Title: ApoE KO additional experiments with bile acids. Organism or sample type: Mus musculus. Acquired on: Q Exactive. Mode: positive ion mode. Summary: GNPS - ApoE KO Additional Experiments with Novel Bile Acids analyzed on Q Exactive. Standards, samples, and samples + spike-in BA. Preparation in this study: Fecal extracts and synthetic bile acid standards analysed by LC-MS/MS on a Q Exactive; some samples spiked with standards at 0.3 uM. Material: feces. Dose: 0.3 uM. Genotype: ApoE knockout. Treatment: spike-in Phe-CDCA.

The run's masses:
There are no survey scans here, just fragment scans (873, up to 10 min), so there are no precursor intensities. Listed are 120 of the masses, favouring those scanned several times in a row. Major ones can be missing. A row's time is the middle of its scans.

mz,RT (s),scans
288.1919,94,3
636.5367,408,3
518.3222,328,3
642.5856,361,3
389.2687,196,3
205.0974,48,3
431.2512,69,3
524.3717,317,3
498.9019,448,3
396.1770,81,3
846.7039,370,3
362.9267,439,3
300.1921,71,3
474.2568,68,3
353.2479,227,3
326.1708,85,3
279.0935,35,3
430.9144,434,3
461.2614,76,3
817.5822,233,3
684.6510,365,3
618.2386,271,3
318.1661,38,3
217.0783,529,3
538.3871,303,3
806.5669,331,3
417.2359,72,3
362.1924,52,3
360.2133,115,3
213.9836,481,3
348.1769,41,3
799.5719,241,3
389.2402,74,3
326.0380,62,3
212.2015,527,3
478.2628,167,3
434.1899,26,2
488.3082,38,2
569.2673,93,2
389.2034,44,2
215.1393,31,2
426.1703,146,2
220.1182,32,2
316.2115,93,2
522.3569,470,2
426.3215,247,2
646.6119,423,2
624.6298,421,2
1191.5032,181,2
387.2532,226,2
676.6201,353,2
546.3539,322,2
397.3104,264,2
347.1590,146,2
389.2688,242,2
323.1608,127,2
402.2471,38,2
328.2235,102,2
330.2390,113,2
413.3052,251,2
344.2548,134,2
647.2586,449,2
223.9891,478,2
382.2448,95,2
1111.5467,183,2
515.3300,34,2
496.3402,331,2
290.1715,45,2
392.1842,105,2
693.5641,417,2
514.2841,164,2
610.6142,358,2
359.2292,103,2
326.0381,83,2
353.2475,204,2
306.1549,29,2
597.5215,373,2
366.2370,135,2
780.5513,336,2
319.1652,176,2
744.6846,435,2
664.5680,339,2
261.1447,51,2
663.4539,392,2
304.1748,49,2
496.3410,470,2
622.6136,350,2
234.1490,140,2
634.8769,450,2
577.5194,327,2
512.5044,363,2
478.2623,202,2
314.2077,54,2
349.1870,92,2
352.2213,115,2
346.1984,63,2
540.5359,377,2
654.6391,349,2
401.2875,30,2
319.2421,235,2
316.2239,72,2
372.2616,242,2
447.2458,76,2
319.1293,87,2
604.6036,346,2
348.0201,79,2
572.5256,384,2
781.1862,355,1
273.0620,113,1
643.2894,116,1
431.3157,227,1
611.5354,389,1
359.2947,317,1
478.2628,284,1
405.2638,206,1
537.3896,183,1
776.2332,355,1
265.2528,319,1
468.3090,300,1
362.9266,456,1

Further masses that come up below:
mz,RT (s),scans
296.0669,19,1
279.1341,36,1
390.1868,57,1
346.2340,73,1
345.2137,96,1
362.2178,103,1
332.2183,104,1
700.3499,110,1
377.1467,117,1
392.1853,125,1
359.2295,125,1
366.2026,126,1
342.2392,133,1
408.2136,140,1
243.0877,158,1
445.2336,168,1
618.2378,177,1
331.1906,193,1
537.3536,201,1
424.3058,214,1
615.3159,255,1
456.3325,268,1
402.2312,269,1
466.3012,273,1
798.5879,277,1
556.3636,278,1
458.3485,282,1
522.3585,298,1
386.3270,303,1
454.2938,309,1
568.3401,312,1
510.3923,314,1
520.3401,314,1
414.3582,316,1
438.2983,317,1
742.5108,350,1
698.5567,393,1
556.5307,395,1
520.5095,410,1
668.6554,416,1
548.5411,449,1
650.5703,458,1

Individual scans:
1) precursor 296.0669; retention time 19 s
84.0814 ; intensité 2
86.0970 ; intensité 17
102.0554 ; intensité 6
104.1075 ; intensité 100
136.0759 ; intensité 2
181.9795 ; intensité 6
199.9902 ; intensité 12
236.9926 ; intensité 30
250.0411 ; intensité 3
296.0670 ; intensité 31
[M+K]+ of C8H20NO6P, probably Glycero-3-phosphocholine, C[N+](C)(C)CCOP(=O)([O-])OCC(O)CO.
Fragment ions:
- 296.0670 = C8H20KNO6P+ precursor
- 236.9926 = C5H11KO6P+ from *CCOP(=O)([O-])OCC(O)CO
- 104.1075 = C5H14NO+ choline
- 102.0554 = C4H8NO2+
- 86.0970 = C5H12N+
Possible structures for C8H20NO6P [M+K]+ (probability):
- 0.81 Glycero-3-phosphocholine, C[N+](C)(C)CCOP(=O)([O-])OCC(O)CO
- 0.19 not listed

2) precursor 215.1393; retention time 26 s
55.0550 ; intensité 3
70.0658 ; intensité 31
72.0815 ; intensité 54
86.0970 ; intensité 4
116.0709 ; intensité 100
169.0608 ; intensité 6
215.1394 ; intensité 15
C10H18N2O3, seen as [M+H]+. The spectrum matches Valylproline, CC(C)C(N)C(=O)N1CCCC1C(=O)O (MSI level 2).
Fragment ions:
- 215.1394 = C10H19N2O3+ precursor
- 116.0709 = C5H10NO2+ from *N1CCCC1C(=O)O
- 86.0970 = C5H12N+
- 72.0815 = C4H10N+ valine immonium
- 70.0658 = C4H8N+ pyrrolinium (proline/pyrrolidine immonium)
- 55.0550 = C4H7+

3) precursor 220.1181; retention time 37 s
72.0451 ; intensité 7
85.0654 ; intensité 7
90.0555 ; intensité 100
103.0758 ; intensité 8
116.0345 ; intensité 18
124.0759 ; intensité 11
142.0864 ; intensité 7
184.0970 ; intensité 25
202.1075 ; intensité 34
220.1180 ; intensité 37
[M+H]+, C9H17NO5, CC(C)(CO)C(O)C(=O)NCCC(=O)O, pantothenic acid [level 2]. Compound class: Organic oxygen compounds / Organooxygen compounds.
Fragment ions:
- 220.1180 = C9H18NO5+ precursor
- 202.1075 = C9H16NO4+ (H2O lost)
- 184.0970 = C9H14NO3+ (2 H2O lost)
- 142.0864 = C7H12NO2+ (C2H6O3 lost)
- 124.0759 = C7H10NO+
- 116.0345 = C4H6NO3+ from *C(=O)NCCC(=O)O
- 103.0758 = C5H11O2+ from *C(O)C(C)(C)CO
- 90.0555 = C3H8NO2+
- 85.0654 = C5H9O+
- 72.0451 = C3H6NO+

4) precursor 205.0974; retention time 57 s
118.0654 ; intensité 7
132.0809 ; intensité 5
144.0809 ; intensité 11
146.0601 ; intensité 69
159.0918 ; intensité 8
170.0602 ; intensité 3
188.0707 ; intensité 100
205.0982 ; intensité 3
Putatively Tryptophan (C11H12N2O2, [M+H]+): c1cccc2[nH]cc(CC(N)C(=O)O)c12 The isomer O=C(O)CNCc1c[nH]c2ccccc12 fits about as well.
Fragment ions:
- 205.0982 = C11H13N2O2+ precursor
- 188.0707 = C11H10NO2+ (NH3 lost)
- 170.0602 = C11H8NO+ (H2O + NH3 lost)
- 159.0918 = C10H11N2+ (CH2O2 lost)
- 146.0601 = C9H8NO+ (C2H5NO lost)
- 144.0809 = C10H10N+ (CH3NO2 lost)
- 132.0809 = C9H10N+ (C2H3NO2 lost)
- 118.0654 = C8H8N+ (C3H5NO2 lost)

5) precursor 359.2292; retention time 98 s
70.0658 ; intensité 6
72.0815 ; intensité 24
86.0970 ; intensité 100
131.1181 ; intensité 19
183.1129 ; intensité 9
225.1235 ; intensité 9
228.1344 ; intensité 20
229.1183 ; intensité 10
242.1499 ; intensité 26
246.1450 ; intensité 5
Tentatively Leu-Gln-Val, CC(C)CC(N)C(=O)NC(CCC(N)=O)C(=O)NC(C(=O)O)C(C)C or a related isomer (C16H30N4O5, [M+H]+).
Fragment ions:
- 246.1450 = C10H20N3O4+
- 242.1499 = C11H20N3O3+
- 229.1183 = C10H17N2O4+
- 228.1344 = C10H18N3O3+
- 225.1235 = C11H17N2O3+
- 183.1129 = C9H15N2O2+
- 131.1181 = C6H15N2O+
- 86.0970 = C5H12N+
- 72.0815 = C4H10N+
- 70.0658 = C4H8N+
Possible structures for C16H30N4O5 [M+H]+ (probability):
- 0.07 Leu-Gln-Val, CC(C)CC(N)C(=O)NC(CCC(N)=O)C(=O)NC(C(=O)O)C(C)C
- 0.05 Val-Gln-Ile, CCC(C)C(NC(=O)C(CCC(N)=O)NC(=O)C(N)C(C)C)C(=O)O
- 0.04 Val-Gln-Leu, CC(C)CC(NC(=O)C(CCC(N)=O)NC(=O)C(N)C(C)C)C(=O)O
- 0.84 not listed

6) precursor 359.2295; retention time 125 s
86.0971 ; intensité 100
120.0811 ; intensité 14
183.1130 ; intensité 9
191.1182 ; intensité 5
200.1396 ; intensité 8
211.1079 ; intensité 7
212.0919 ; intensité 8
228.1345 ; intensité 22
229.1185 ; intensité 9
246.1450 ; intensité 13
Tentatively Leu-Asn-Ile, CCC(C)C(NC(=O)C(CC(N)=O)NC(=O)C(N)CC(C)C)C(=O)O or a related isomer (C16H30N4O5, [M+H]+).
Fragment ions:
- 246.1450 = C10H20N3O4+
- 229.1185 = C10H17N2O4+
- 228.1345 = C10H18N3O3+
- 212.0919 = C10H14NO4+
- 211.1079 = C10H15N2O3+
- 200.1396 = C9H18N3O2+
- 191.1182 = C11H15N2O+
- 183.1130 = C9H15N2O2+
- 120.0811 = C8H10N+
- 86.0971 = C5H12N+
Possible structures for C16H30N4O5 [M+H]+ (probability):
- 0.17 Leu-Asn-Ile, CCC(C)C(NC(=O)C(CC(N)=O)NC(=O)C(N)CC(C)C)C(=O)O
- 0.12 Ile-Asn-Ile, CCC(C)C(N)C(=O)NC(CC(N)=O)C(=O)NC(C(=O)O)C(C)CC
- 0.07 Ile-Asn-Leu, CCC(C)C(N)C(=O)NC(CC(N)=O)C(=O)NC(CC(C)C)C(=O)O
- 0.06 Leu-Asn-Leu, CC(C)CC(N)C(=O)NC(CC(N)=O)C(=O)NC(CC(C)C)C(=O)O
- 0.58 not listed

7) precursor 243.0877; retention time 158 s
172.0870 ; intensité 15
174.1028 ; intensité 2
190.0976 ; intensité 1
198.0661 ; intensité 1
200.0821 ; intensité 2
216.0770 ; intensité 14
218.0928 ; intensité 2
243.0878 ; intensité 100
C12H10N4O2, seen as [M+H]+. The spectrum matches lumichrome, Cc1cc2nc3[nH]c(=O)[nH]c(=O)c3nc2cc1C (MSI level 2). Compound class: Organoheterocyclic compounds / Pteridines and derivatives.
Fragment ions:
- 243.0878 = C12H11N4O2+ precursor
- 216.0770 = C11H10N3O2+ (HCN lost)
- 200.0821 = C11H10N3O+ (HNCO lost)
- 198.0661 = C11H8N3O+ (CH3NO lost)
- 172.0870 = C10H10N3+ (C2HNO2 lost)

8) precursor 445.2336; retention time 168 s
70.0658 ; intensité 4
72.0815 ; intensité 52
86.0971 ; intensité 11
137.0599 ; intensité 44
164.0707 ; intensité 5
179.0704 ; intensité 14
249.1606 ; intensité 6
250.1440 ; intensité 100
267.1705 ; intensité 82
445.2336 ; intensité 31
Tentatively JBIR-94, COc1cc(CCC(=O)NCCCCNC(=O)CCc2ccc(O)c(OC)c2)ccc1O (C24H32N2O6, [M+H]+). Class: Phenols.
Fragment ions:
- 445.2336 = C24H33N2O6+ precursor
- 267.1705 = C14H23N2O3+
- 250.1440 = C14H20NO3+
- 249.1606 = C14H21N2O2+
- 179.0704 = C10H11O3+
- 164.0707 = C9H10NO2+
- 137.0599 = C8H9O2+
- 86.0971 = C5H12N+
- 72.0815 = C4H10N+
- 70.0658 = C4H8N+
Possible structures for C24H32N2O6 [M+H]+ (probability):
- 0.69 JBIR-94, COc1cc(CCC(=O)NCCCCNC(=O)CCc2ccc(O)c(OC)c2)ccc1O
- 0.31 not listed

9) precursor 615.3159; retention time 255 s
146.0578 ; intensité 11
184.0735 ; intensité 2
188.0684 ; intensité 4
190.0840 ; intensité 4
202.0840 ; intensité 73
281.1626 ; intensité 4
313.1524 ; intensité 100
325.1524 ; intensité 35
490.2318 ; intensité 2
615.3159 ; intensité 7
[M+Na]+ of C33H44N4O6, probably Urobilinogen, CCC1=C(C)C(Cc2[nH]c(Cc3[nH]c(CC4NC(=O)C(C)=C4CC)c(C)c3CCC(=O)O)c(CCC(=O)O)c2C)NC1=O. Class: Tetrapyrroles and derivatives.
Fragment ions:
- 615.3159 = C33H44N4NaO6+ precursor
- 202.0840 = C10H13NNaO2+
- 190.0840 = C9H13NNaO2+
- 188.0684 = C9H11NNaO2+
- 146.0578 = C7H9NNaO+
Possible structures for C33H44N4O6 [M+Na]+ (probability):
- 0.74 Urobilinogen, CCC1=C(C)C(Cc2[nH]c(Cc3[nH]c(CC4NC(=O)C(C)=C4CC)c(C)c3CCC(=O)O)c(CCC(=O)O)c2C)NC1=O
- 0.08 CCC1=C(C)C(Cc2[nH]c(Cc3[nH]c(CC4NC(=O)C(CC)=C4C)c(C)c3CCC(=O)O)c(CCC(=O)O)c2C)NC1=O
- 0.18 not listed

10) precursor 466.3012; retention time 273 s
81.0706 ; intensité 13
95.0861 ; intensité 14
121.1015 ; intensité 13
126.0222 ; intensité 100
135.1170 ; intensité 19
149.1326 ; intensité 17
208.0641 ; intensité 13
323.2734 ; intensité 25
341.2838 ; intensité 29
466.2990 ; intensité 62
[M+H-H2O]+, C26H45NO5S, CC(CCC(=O)NCCS(=O)(=O)O)C1CCC2C3CCC4CC(O)CCC4(C)C3CCC12C, Taurolithocholic acid [level 2]. Compound class: Steroids and steroid derivatives.
Fragment ions:
- 466.2990 = C26H44NO4S+ precursor
- 341.2838 = C24H37O+
- 323.2734 = C24H35+
- 208.0641 = C7H14NO4S+ from *C(C)CCC(=O)NCCS(=O)(=O)O
- 149.1326 = C11H17+
- 135.1170 = C10H15+
- 126.0222 = C2H8NO3S+
- 121.1015 = C9H13+
- 95.0861 = C7H11+
- 81.0706 = C6H9+

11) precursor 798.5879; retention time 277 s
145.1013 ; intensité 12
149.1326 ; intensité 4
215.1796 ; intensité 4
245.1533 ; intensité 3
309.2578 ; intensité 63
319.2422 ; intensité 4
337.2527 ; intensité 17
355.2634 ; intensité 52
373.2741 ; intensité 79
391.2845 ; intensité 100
Likely 12-Ketolithocholic acid, CC(CCC(=O)O)C1CCC2C3CCC4CC(O)CCC4(C)C3CC(=O)C12C or a close isomer (C24H38O4, [2M+NH4]+). Class: Steroids and steroid derivatives. Another ion of the same compound would help confirm this.
Fragment ions:
- 391.2845 = C24H39O4+
- 373.2741 = C24H37O3+
- 355.2634 = C24H35O2+
- 337.2527 = C24H33O+
- 319.2422 = C24H31+
- 309.2578 = C23H33+
- 215.1796 = C16H23+
- 149.1326 = C11H17+
- 145.1013 = C11H13+

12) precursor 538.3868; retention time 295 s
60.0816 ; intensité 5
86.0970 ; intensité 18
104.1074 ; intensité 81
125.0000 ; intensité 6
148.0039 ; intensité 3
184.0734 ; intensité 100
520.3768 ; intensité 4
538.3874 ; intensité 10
Lipid: LPC 19:0 (C27H56NO7P, [M+H]+).
Fragment ions:
- 538.3874 = C27H57NO7P+ precursor
- 184.0734 = C5H15NO4P+
- 125.0000 = C2H6O4P+
- 104.1074 = C5H14NO+
- 86.0970 = C5H12N+
- 60.0816 = C3H10N+

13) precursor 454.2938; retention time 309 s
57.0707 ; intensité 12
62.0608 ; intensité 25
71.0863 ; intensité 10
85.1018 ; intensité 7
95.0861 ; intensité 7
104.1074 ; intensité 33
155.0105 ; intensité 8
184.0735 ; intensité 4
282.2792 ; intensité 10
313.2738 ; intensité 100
[M+H]+ of LPE 16:0, C21H44NO7P (rule-based lipid annotation). Branching and the place of the chain on the backbone are not determined.
Fragment ions:
- 313.2738 = C19H37O3+
- 282.2792 = C18H36NO+
- 155.0105 = C3H8O5P+
- 95.0861 = C7H11+
- 85.1018 = C6H13+
- 71.0863 = C5H11+
- 62.0608 = C2H8NO+
- 57.0707 = C4H9+

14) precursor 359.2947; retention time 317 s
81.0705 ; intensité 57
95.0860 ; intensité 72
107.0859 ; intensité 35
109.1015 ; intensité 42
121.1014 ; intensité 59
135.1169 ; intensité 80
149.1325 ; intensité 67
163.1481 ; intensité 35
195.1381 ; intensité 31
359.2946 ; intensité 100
Putatively Lithocholic acid (C24H40O3, [M+H-H2O]+): CC(CCC(=O)O)C1CCC2C3CCC4CC(O)CCC4(C)C3CCC12C. Compound class: Lipids and lipid-like molecules / Steroids and steroid derivatives.
Fragment ions:
- 359.2946 = C24H39O2+ precursor
- 195.1381 = C12H19O2+
- 163.1481 = C12H19+
- 149.1325 = C11H17+
- 135.1169 = C10H15+
- 121.1014 = C9H13+
- 109.1015 = C8H13+
- 107.0859 = C8H11+
- 95.0860 = C7H11+
- 81.0705 = C6H9+

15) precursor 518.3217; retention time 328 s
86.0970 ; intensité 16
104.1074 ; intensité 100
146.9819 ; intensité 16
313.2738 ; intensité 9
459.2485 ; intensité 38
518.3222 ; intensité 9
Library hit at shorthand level: LPC 16:0 | C24H50NO7P | [M+Na]+.
Fragment ions:
- 518.3222 = C24H50NNaO7P+ precursor
- 459.2485 = C21H41NaO7P+ (C3H9N lost)
- 313.2738 = C19H37O3+
- 146.9819 = C2H5NaO4P+
- 104.1074 = C5H14NO+
- 86.0970 = C5H12N+

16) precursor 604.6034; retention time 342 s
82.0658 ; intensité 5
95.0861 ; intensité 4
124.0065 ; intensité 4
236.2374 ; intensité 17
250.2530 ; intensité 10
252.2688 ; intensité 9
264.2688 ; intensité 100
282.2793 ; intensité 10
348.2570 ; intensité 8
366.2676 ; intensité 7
The fragments point to ceramide: Cer 18:1;O2/22:0, C40H79NO3, [M+H-H2O]+.
Fragment ions:
- 282.2793 = C18H36NO+
- 264.2688 = C18H34N+
- 252.2688 = C17H34N+
- 250.2530 = C17H32N+
- 236.2374 = C16H30N+
- 82.0658 = C5H8N+

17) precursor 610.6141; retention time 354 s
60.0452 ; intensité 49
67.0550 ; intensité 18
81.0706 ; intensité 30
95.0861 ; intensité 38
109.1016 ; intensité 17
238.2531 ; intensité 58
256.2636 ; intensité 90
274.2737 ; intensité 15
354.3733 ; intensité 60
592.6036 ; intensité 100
Tentatively the lipid Cer 39:0;O2 (C39H79NO3, [M+H]+).
Fragment ions:
- 592.6036 = C39H78NO2+ (H2O lost)
- 354.3733 = C23H48NO+
- 274.2737 = C16H36NO2+
- 256.2636 = C16H34NO+
- 238.2531 = C16H32N+
- 109.1016 = C8H13+
- 95.0861 = C7H11+
- 81.0706 = C6H9+
- 67.0550 = C5H7+
- 60.0452 = C2H6NO+

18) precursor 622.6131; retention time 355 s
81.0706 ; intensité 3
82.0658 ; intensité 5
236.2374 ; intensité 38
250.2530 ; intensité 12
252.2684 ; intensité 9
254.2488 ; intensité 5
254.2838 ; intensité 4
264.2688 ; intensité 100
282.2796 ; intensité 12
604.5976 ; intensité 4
This mass peaks at the same time as that of scan 16, and together they fit one molecule, C40H79NO3, as [M+H-H2O]+ there and [M+H]+ here. [M+H]+ of Cer 40:1;O2, C40H79NO3 (rule-based lipid annotation).
Fragment ions:
- 282.2796 = C18H36NO+
- 264.2688 = C18H34N+
- 254.2838 = C17H36N+
- 254.2488 = C16H32NO+
- 252.2684 = C17H34N+
- 250.2530 = C17H32N+
- 236.2374 = C16H30N+
- 82.0658 = C5H8N+

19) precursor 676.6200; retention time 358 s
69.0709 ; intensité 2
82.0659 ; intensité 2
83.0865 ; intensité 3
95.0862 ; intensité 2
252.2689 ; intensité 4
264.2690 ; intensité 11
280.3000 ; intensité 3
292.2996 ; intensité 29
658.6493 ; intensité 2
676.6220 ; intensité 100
Likely the lipid Cer 41:0;O3 (C41H83NO4, [M+Na]+). Another ion of the same compound would help confirm this.
Fragment ions:
- 676.6220 = C41H83NNaO4+ precursor
- 292.2996 = C20H38N+
- 280.3000 = C19H38N+
- 264.2690 = C18H34N+
- 252.2689 = C17H34N+
- 95.0862 = C7H11+
- 83.0865 = C6H11+
- 82.0659 = C5H8N+
- 69.0709 = C5H9+

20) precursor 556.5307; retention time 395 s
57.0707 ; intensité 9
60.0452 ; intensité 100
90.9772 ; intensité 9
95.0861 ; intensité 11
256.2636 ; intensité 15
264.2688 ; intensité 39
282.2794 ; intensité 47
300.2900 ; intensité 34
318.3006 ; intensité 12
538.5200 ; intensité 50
Likely the lipid Cer 34:0;O3 (C34H69NO4, [M+H]+).
Fragment ions:
- 538.5200 = C34H68NO3+ (H2O lost)
- 318.3006 = C18H40NO3+
- 300.2900 = C18H38NO2+
- 282.2794 = C18H36NO+
- 264.2688 = C18H34N+
- 256.2636 = C16H34NO+
- 95.0861 = C7H11+
- 60.0452 = C2H6NO+
- 57.0707 = C4H9+

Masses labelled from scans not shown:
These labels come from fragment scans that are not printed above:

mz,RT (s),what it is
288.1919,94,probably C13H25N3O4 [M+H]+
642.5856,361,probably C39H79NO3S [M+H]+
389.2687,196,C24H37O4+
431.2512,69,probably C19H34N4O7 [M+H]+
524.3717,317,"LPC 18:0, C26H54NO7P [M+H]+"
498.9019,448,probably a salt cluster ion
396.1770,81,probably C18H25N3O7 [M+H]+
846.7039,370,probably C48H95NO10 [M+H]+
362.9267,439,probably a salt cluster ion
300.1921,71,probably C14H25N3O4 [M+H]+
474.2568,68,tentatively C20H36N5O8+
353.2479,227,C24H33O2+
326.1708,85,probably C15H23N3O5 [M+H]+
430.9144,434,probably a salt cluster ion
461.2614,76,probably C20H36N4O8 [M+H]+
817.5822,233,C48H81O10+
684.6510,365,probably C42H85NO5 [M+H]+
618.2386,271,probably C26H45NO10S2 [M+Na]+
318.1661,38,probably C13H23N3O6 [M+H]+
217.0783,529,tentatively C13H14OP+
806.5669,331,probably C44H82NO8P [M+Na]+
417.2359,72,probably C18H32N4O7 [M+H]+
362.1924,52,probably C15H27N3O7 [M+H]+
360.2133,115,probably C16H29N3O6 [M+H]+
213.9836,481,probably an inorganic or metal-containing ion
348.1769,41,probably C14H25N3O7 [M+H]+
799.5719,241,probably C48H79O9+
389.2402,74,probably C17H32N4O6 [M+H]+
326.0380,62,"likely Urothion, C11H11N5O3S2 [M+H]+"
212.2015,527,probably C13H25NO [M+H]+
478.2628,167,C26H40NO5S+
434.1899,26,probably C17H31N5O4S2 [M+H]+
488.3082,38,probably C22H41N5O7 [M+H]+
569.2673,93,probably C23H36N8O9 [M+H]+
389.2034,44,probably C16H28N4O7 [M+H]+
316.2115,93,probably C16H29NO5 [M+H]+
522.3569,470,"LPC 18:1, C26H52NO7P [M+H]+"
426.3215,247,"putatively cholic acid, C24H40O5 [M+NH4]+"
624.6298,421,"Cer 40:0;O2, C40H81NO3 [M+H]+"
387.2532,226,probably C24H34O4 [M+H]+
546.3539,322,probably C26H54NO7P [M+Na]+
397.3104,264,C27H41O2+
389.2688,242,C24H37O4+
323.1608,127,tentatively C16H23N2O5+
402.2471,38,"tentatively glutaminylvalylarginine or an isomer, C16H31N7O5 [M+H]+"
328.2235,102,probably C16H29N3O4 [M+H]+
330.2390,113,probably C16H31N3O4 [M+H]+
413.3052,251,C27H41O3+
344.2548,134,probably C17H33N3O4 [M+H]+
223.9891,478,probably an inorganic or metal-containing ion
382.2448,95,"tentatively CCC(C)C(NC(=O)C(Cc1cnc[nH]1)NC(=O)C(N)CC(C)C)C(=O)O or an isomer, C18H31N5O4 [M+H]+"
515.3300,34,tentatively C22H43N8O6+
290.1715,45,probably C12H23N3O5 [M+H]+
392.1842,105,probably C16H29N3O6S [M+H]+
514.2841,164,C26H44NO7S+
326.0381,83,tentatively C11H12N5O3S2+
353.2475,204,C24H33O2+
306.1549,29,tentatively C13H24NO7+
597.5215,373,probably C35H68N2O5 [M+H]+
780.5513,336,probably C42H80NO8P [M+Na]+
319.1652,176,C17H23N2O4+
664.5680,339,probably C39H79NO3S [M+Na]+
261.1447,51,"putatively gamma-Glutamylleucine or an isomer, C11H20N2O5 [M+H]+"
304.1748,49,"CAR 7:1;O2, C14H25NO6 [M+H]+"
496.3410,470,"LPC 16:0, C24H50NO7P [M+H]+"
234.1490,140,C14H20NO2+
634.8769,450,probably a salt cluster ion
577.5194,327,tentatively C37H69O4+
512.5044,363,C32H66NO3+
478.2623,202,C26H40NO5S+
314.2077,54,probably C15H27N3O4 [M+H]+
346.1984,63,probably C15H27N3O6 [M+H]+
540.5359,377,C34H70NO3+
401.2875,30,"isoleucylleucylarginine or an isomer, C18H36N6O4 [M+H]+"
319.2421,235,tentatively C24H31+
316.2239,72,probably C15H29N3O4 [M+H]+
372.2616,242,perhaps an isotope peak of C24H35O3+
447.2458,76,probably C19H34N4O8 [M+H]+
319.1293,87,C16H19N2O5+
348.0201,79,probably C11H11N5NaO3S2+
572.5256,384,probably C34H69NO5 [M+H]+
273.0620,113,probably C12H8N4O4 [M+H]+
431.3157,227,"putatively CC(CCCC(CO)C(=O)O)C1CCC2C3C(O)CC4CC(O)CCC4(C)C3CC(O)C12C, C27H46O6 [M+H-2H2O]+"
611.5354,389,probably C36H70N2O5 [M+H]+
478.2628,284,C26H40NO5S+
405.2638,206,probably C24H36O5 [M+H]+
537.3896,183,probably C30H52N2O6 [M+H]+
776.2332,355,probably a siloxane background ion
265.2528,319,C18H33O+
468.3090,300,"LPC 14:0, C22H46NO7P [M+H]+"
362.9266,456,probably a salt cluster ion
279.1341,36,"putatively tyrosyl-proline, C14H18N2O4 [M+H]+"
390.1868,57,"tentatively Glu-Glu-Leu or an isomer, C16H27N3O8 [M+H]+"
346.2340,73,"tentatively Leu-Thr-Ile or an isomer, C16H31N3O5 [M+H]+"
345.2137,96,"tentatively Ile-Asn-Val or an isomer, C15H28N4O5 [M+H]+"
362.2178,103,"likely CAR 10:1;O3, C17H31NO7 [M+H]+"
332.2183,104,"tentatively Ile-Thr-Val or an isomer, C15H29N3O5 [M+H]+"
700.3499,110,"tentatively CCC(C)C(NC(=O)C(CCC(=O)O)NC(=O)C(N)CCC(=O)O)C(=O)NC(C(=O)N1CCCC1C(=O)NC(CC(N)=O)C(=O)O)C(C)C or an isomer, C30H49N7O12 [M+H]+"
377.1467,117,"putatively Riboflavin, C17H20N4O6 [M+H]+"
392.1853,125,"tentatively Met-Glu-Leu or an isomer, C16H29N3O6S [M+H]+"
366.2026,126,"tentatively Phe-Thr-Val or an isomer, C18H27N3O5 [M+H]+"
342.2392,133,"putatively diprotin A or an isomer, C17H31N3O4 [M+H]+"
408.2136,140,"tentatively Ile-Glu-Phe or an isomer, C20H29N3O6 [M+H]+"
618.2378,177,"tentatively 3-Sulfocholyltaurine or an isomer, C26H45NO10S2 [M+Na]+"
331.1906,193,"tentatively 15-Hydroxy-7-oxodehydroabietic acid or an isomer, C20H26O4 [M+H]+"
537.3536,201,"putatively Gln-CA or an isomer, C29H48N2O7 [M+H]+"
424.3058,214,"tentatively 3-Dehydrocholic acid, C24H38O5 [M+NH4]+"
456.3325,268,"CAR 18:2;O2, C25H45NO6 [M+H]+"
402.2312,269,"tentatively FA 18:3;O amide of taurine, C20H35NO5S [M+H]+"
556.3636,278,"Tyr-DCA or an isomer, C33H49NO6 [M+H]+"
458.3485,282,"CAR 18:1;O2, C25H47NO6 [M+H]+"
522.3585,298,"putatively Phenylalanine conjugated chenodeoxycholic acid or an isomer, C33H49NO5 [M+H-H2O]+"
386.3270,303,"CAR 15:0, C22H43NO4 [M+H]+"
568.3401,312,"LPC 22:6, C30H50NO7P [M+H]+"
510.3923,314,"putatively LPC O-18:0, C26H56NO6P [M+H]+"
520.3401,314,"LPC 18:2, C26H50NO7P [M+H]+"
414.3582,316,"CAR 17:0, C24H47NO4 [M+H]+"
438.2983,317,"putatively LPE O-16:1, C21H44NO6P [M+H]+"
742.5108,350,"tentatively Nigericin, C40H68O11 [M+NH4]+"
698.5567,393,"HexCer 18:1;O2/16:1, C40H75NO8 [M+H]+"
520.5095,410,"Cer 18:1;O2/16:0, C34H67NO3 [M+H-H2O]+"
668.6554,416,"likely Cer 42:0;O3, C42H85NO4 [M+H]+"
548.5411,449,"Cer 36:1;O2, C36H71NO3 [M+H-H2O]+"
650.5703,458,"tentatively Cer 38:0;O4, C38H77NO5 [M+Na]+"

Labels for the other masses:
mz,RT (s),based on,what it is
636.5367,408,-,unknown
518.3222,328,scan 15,"putatively LPC 16:0, C24H50NO7P [M+Na]+"
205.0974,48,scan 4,"putatively Tryptophan or an isomer, C11H12N2O2 [M+H]+"
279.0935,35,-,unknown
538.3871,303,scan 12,"LPC 19:0, C27H56NO7P [M+H]+"
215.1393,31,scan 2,"putatively Valylproline, C10H18N2O3 [M+H]+"
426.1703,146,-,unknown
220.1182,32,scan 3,"putatively pantothenic acid, C9H17NO5 [M+H]+"
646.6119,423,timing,probably [M+Na]+ of the molecule that gives 624.6298 (Cer 40:0;O2)
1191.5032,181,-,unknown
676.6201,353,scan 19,"likely Cer 41:0;O3, C41H83NO4 [M+Na]+"
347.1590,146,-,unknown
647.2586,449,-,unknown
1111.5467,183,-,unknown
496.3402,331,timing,probably [M+H]+ of the molecule that gives 518.3222 (putatively LPC 16:0)
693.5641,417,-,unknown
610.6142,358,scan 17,"tentatively Cer 39:0;O2, C39H79NO3 [M+H]+"
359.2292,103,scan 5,"tentatively Leu-Gln-Val or an isomer, C16H30N4O5 [M+H]+"
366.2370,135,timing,probably [M+Na]+ of the molecule that gives 344.2548 (C17H33N3O4)
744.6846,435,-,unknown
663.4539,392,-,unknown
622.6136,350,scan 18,"Cer 40:1;O2, C40H79NO3 [M+H]+"
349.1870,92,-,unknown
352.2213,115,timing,probably [M+Na]+ of the molecule that gives 330.2390 (C16H31N3O4)
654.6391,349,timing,probably [M+H]+ of the molecule that gives 676.6201 (likely Cer 41:0;O3)
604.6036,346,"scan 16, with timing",probably [M+H-H2O]+ of the molecule that gives 622.6136 (Cer 40:1;O2)
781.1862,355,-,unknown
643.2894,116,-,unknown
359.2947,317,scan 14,"putatively Lithocholic acid, C24H40O3 [M+H-H2O]+"
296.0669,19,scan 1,"likely Glycero-3-phosphocholine, C8H20NO6P [M+K]+"
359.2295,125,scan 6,"tentatively Leu-Asn-Ile or an isomer, C16H30N4O5 [M+H]+"
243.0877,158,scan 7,"putatively lumichrome, C12H10N4O2 [M+H]+"
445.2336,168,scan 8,"tentatively JBIR-94, C24H32N2O6 [M+H]+"
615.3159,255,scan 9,"likely Urobilinogen, C33H44N4O6 [M+Na]+"
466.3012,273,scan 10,"putatively Taurolithocholic acid, C26H45NO5S [M+H-H2O]+"
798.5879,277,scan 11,"likely 12-Ketolithocholic acid or an isomer, C24H38O4 [2M+NH4]+"
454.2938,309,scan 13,"LPE 16:0, C21H44NO7P [M+H]+"
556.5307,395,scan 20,"likely Cer 34:0;O3, C34H69NO4 [M+H]+"

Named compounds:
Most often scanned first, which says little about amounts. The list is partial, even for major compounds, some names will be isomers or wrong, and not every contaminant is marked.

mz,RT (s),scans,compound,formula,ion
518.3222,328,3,putatively LPC 16:0,C24H50NO7P,[M+Na]+
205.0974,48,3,putatively Tryptophan or an isomer,C11H12N2O2,[M+H]+
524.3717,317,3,LPC 18:0,C26H54NO7P,[M+H]+
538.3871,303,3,LPC 19:0,C27H56NO7P,[M+H]+
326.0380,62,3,likely Urothion,C11H11N5O3S2,[M+H]+
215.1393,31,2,putatively Valylproline,C10H18N2O3,[M+H]+
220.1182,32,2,putatively pantothenic acid,C9H17NO5,[M+H]+
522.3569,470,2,LPC 18:1,C26H52NO7P,[M+H]+
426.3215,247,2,putatively cholic acid,C24H40O5,[M+NH4]+
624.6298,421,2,Cer 40:0;O2,C40H81NO3,[M+H]+
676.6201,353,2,likely Cer 41:0;O3,C41H83NO4,[M+Na]+
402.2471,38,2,tentatively glutaminylvalylarginine or an isomer,C16H31N7O5,[M+H]+
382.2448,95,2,tentatively CCC(C)C(NC(=O)C(Cc1cnc[nH]1)NC(=O)C(N)CC(C)C)C(=O)O or an isomer,C18H31N5O4,[M+H]+
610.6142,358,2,tentatively Cer 39:0;O2,C39H79NO3,[M+H]+
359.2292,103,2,tentatively Leu-Gln-Val or an isomer,C16H30N4O5,[M+H]+
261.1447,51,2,putatively gamma-Glutamylleucine or an isomer,C11H20N2O5,[M+H]+
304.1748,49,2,CAR 7:1;O2,C14H25NO6,[M+H]+
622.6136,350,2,Cer 40:1;O2,C40H79NO3,[M+H]+
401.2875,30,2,isoleucylleucylarginine or an isomer,C18H36N6O4,[M+H]+
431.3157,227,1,putatively CC(CCCC(CO)C(=O)O)C1CCC2C3C(O)CC4CC(O)CCC4(C)C3CC(O)C12C,C27H46O6,[M+H-2H2O]+
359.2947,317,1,putatively Lithocholic acid,C24H40O3,[M+H-H2O]+
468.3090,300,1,LPC 14:0,C22H46NO7P,[M+H]+
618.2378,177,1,tentatively 3-Sulfocholyltaurine or an isomer,C26H45NO10S2,[M+Na]+
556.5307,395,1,likely Cer 34:0;O3,C34H69NO4,[M+H]+
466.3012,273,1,putatively Taurolithocholic acid,C26H45NO5S,[M+H-H2O]+
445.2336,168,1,tentatively JBIR-94,C24H32N2O6,[M+H]+
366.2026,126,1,tentatively Phe-Thr-Val or an isomer,C18H27N3O5,[M+H]+
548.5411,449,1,Cer 36:1;O2,C36H71NO3,[M+H-H2O]+
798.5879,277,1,likely 12-Ketolithocholic acid or an isomer,C24H38O4,[2M+NH4]+
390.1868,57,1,tentatively Glu-Glu-Leu or an isomer,C16H27N3O8,[M+H]+
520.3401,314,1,LPC 18:2,C26H50NO7P,[M+H]+
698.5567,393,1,HexCer 18:1;O2/16:1,C40H75NO8,[M+H]+
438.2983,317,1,putatively LPE O-16:1,C21H44NO6P,[M+H]+
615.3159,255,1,likely Urobilinogen,C33H44N4O6,[M+Na]+
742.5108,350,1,tentatively Nigericin,C40H68O11,[M+NH4]+
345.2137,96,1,tentatively Ile-Asn-Val or an isomer,C15H28N4O5,[M+H]+
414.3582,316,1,CAR 17:0,C24H47NO4,[M+H]+
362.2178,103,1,likely CAR 10:1;O3,C17H31NO7,[M+H]+
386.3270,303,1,CAR 15:0,C22H43NO4,[M+H]+
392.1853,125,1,tentatively Met-Glu-Leu or an isomer,C16H29N3O6S,[M+H]+
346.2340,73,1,tentatively Leu-Thr-Ile or an isomer,C16H31N3O5,[M+H]+
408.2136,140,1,tentatively Ile-Glu-Phe or an isomer,C20H29N3O6,[M+H]+
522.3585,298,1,putatively Phenylalanine conjugated chenodeoxycholic acid or an isomer,C33H49NO5,[M+H-H2O]+
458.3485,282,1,CAR 18:1;O2,C25H47NO6,[M+H]+
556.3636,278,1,Tyr-DCA or an isomer,C33H49NO6,[M+H]+
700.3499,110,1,tentatively CCC(C)C(NC(=O)C(CCC(=O)O)NC(=O)C(N)CCC(=O)O)C(=O)NC(C(=O)N1CCCC1C(=O)NC(CC(N)=O)C(=O)O)C(C)C or an isomer,C30H49N7O12,[M+H]+
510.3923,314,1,putatively LPC O-18:0,C26H56NO6P,[M+H]+
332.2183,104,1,tentatively Ile-Thr-Val or an isomer,C15H29N3O5,[M+H]+
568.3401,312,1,LPC 22:6,C30H50NO7P,[M+H]+
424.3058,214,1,tentatively 3-Dehydrocholic acid,C24H38O5,[M+NH4]+
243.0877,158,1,putatively lumichrome,C12H10N4O2,[M+H]+
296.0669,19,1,likely Glycero-3-phosphocholine,C8H20NO6P,[M+K]+
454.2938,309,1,LPE 16:0,C21H44NO7P,[M+H]+
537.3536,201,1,putatively Gln-CA or an isomer,C29H48N2O7,[M+H]+
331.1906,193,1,tentatively 15-Hydroxy-7-oxodehydroabietic acid or an isomer,C20H26O4,[M+H]+
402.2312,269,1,tentatively FA 18:3;O amide of taurine,C20H35NO5S,[M+H]+
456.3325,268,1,CAR 18:2;O2,C25H45NO6,[M+H]+
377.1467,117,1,putatively Riboflavin,C17H20N4O6,[M+H]+
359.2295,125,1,tentatively Leu-Asn-Ile or an isomer,C16H30N4O5,[M+H]+
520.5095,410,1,Cer 18:1;O2/16:0,C34H67NO3,[M+H-H2O]+
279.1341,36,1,putatively tyrosyl-proline,C14H18N2O4,[M+H]+
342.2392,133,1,putatively diprotin A or an isomer,C17H31N3O4,[M+H]+
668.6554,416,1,likely Cer 42:0;O3,C42H85NO4,[M+H]+
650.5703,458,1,tentatively Cer 38:0;O4,C38H77NO5,[M+Na]+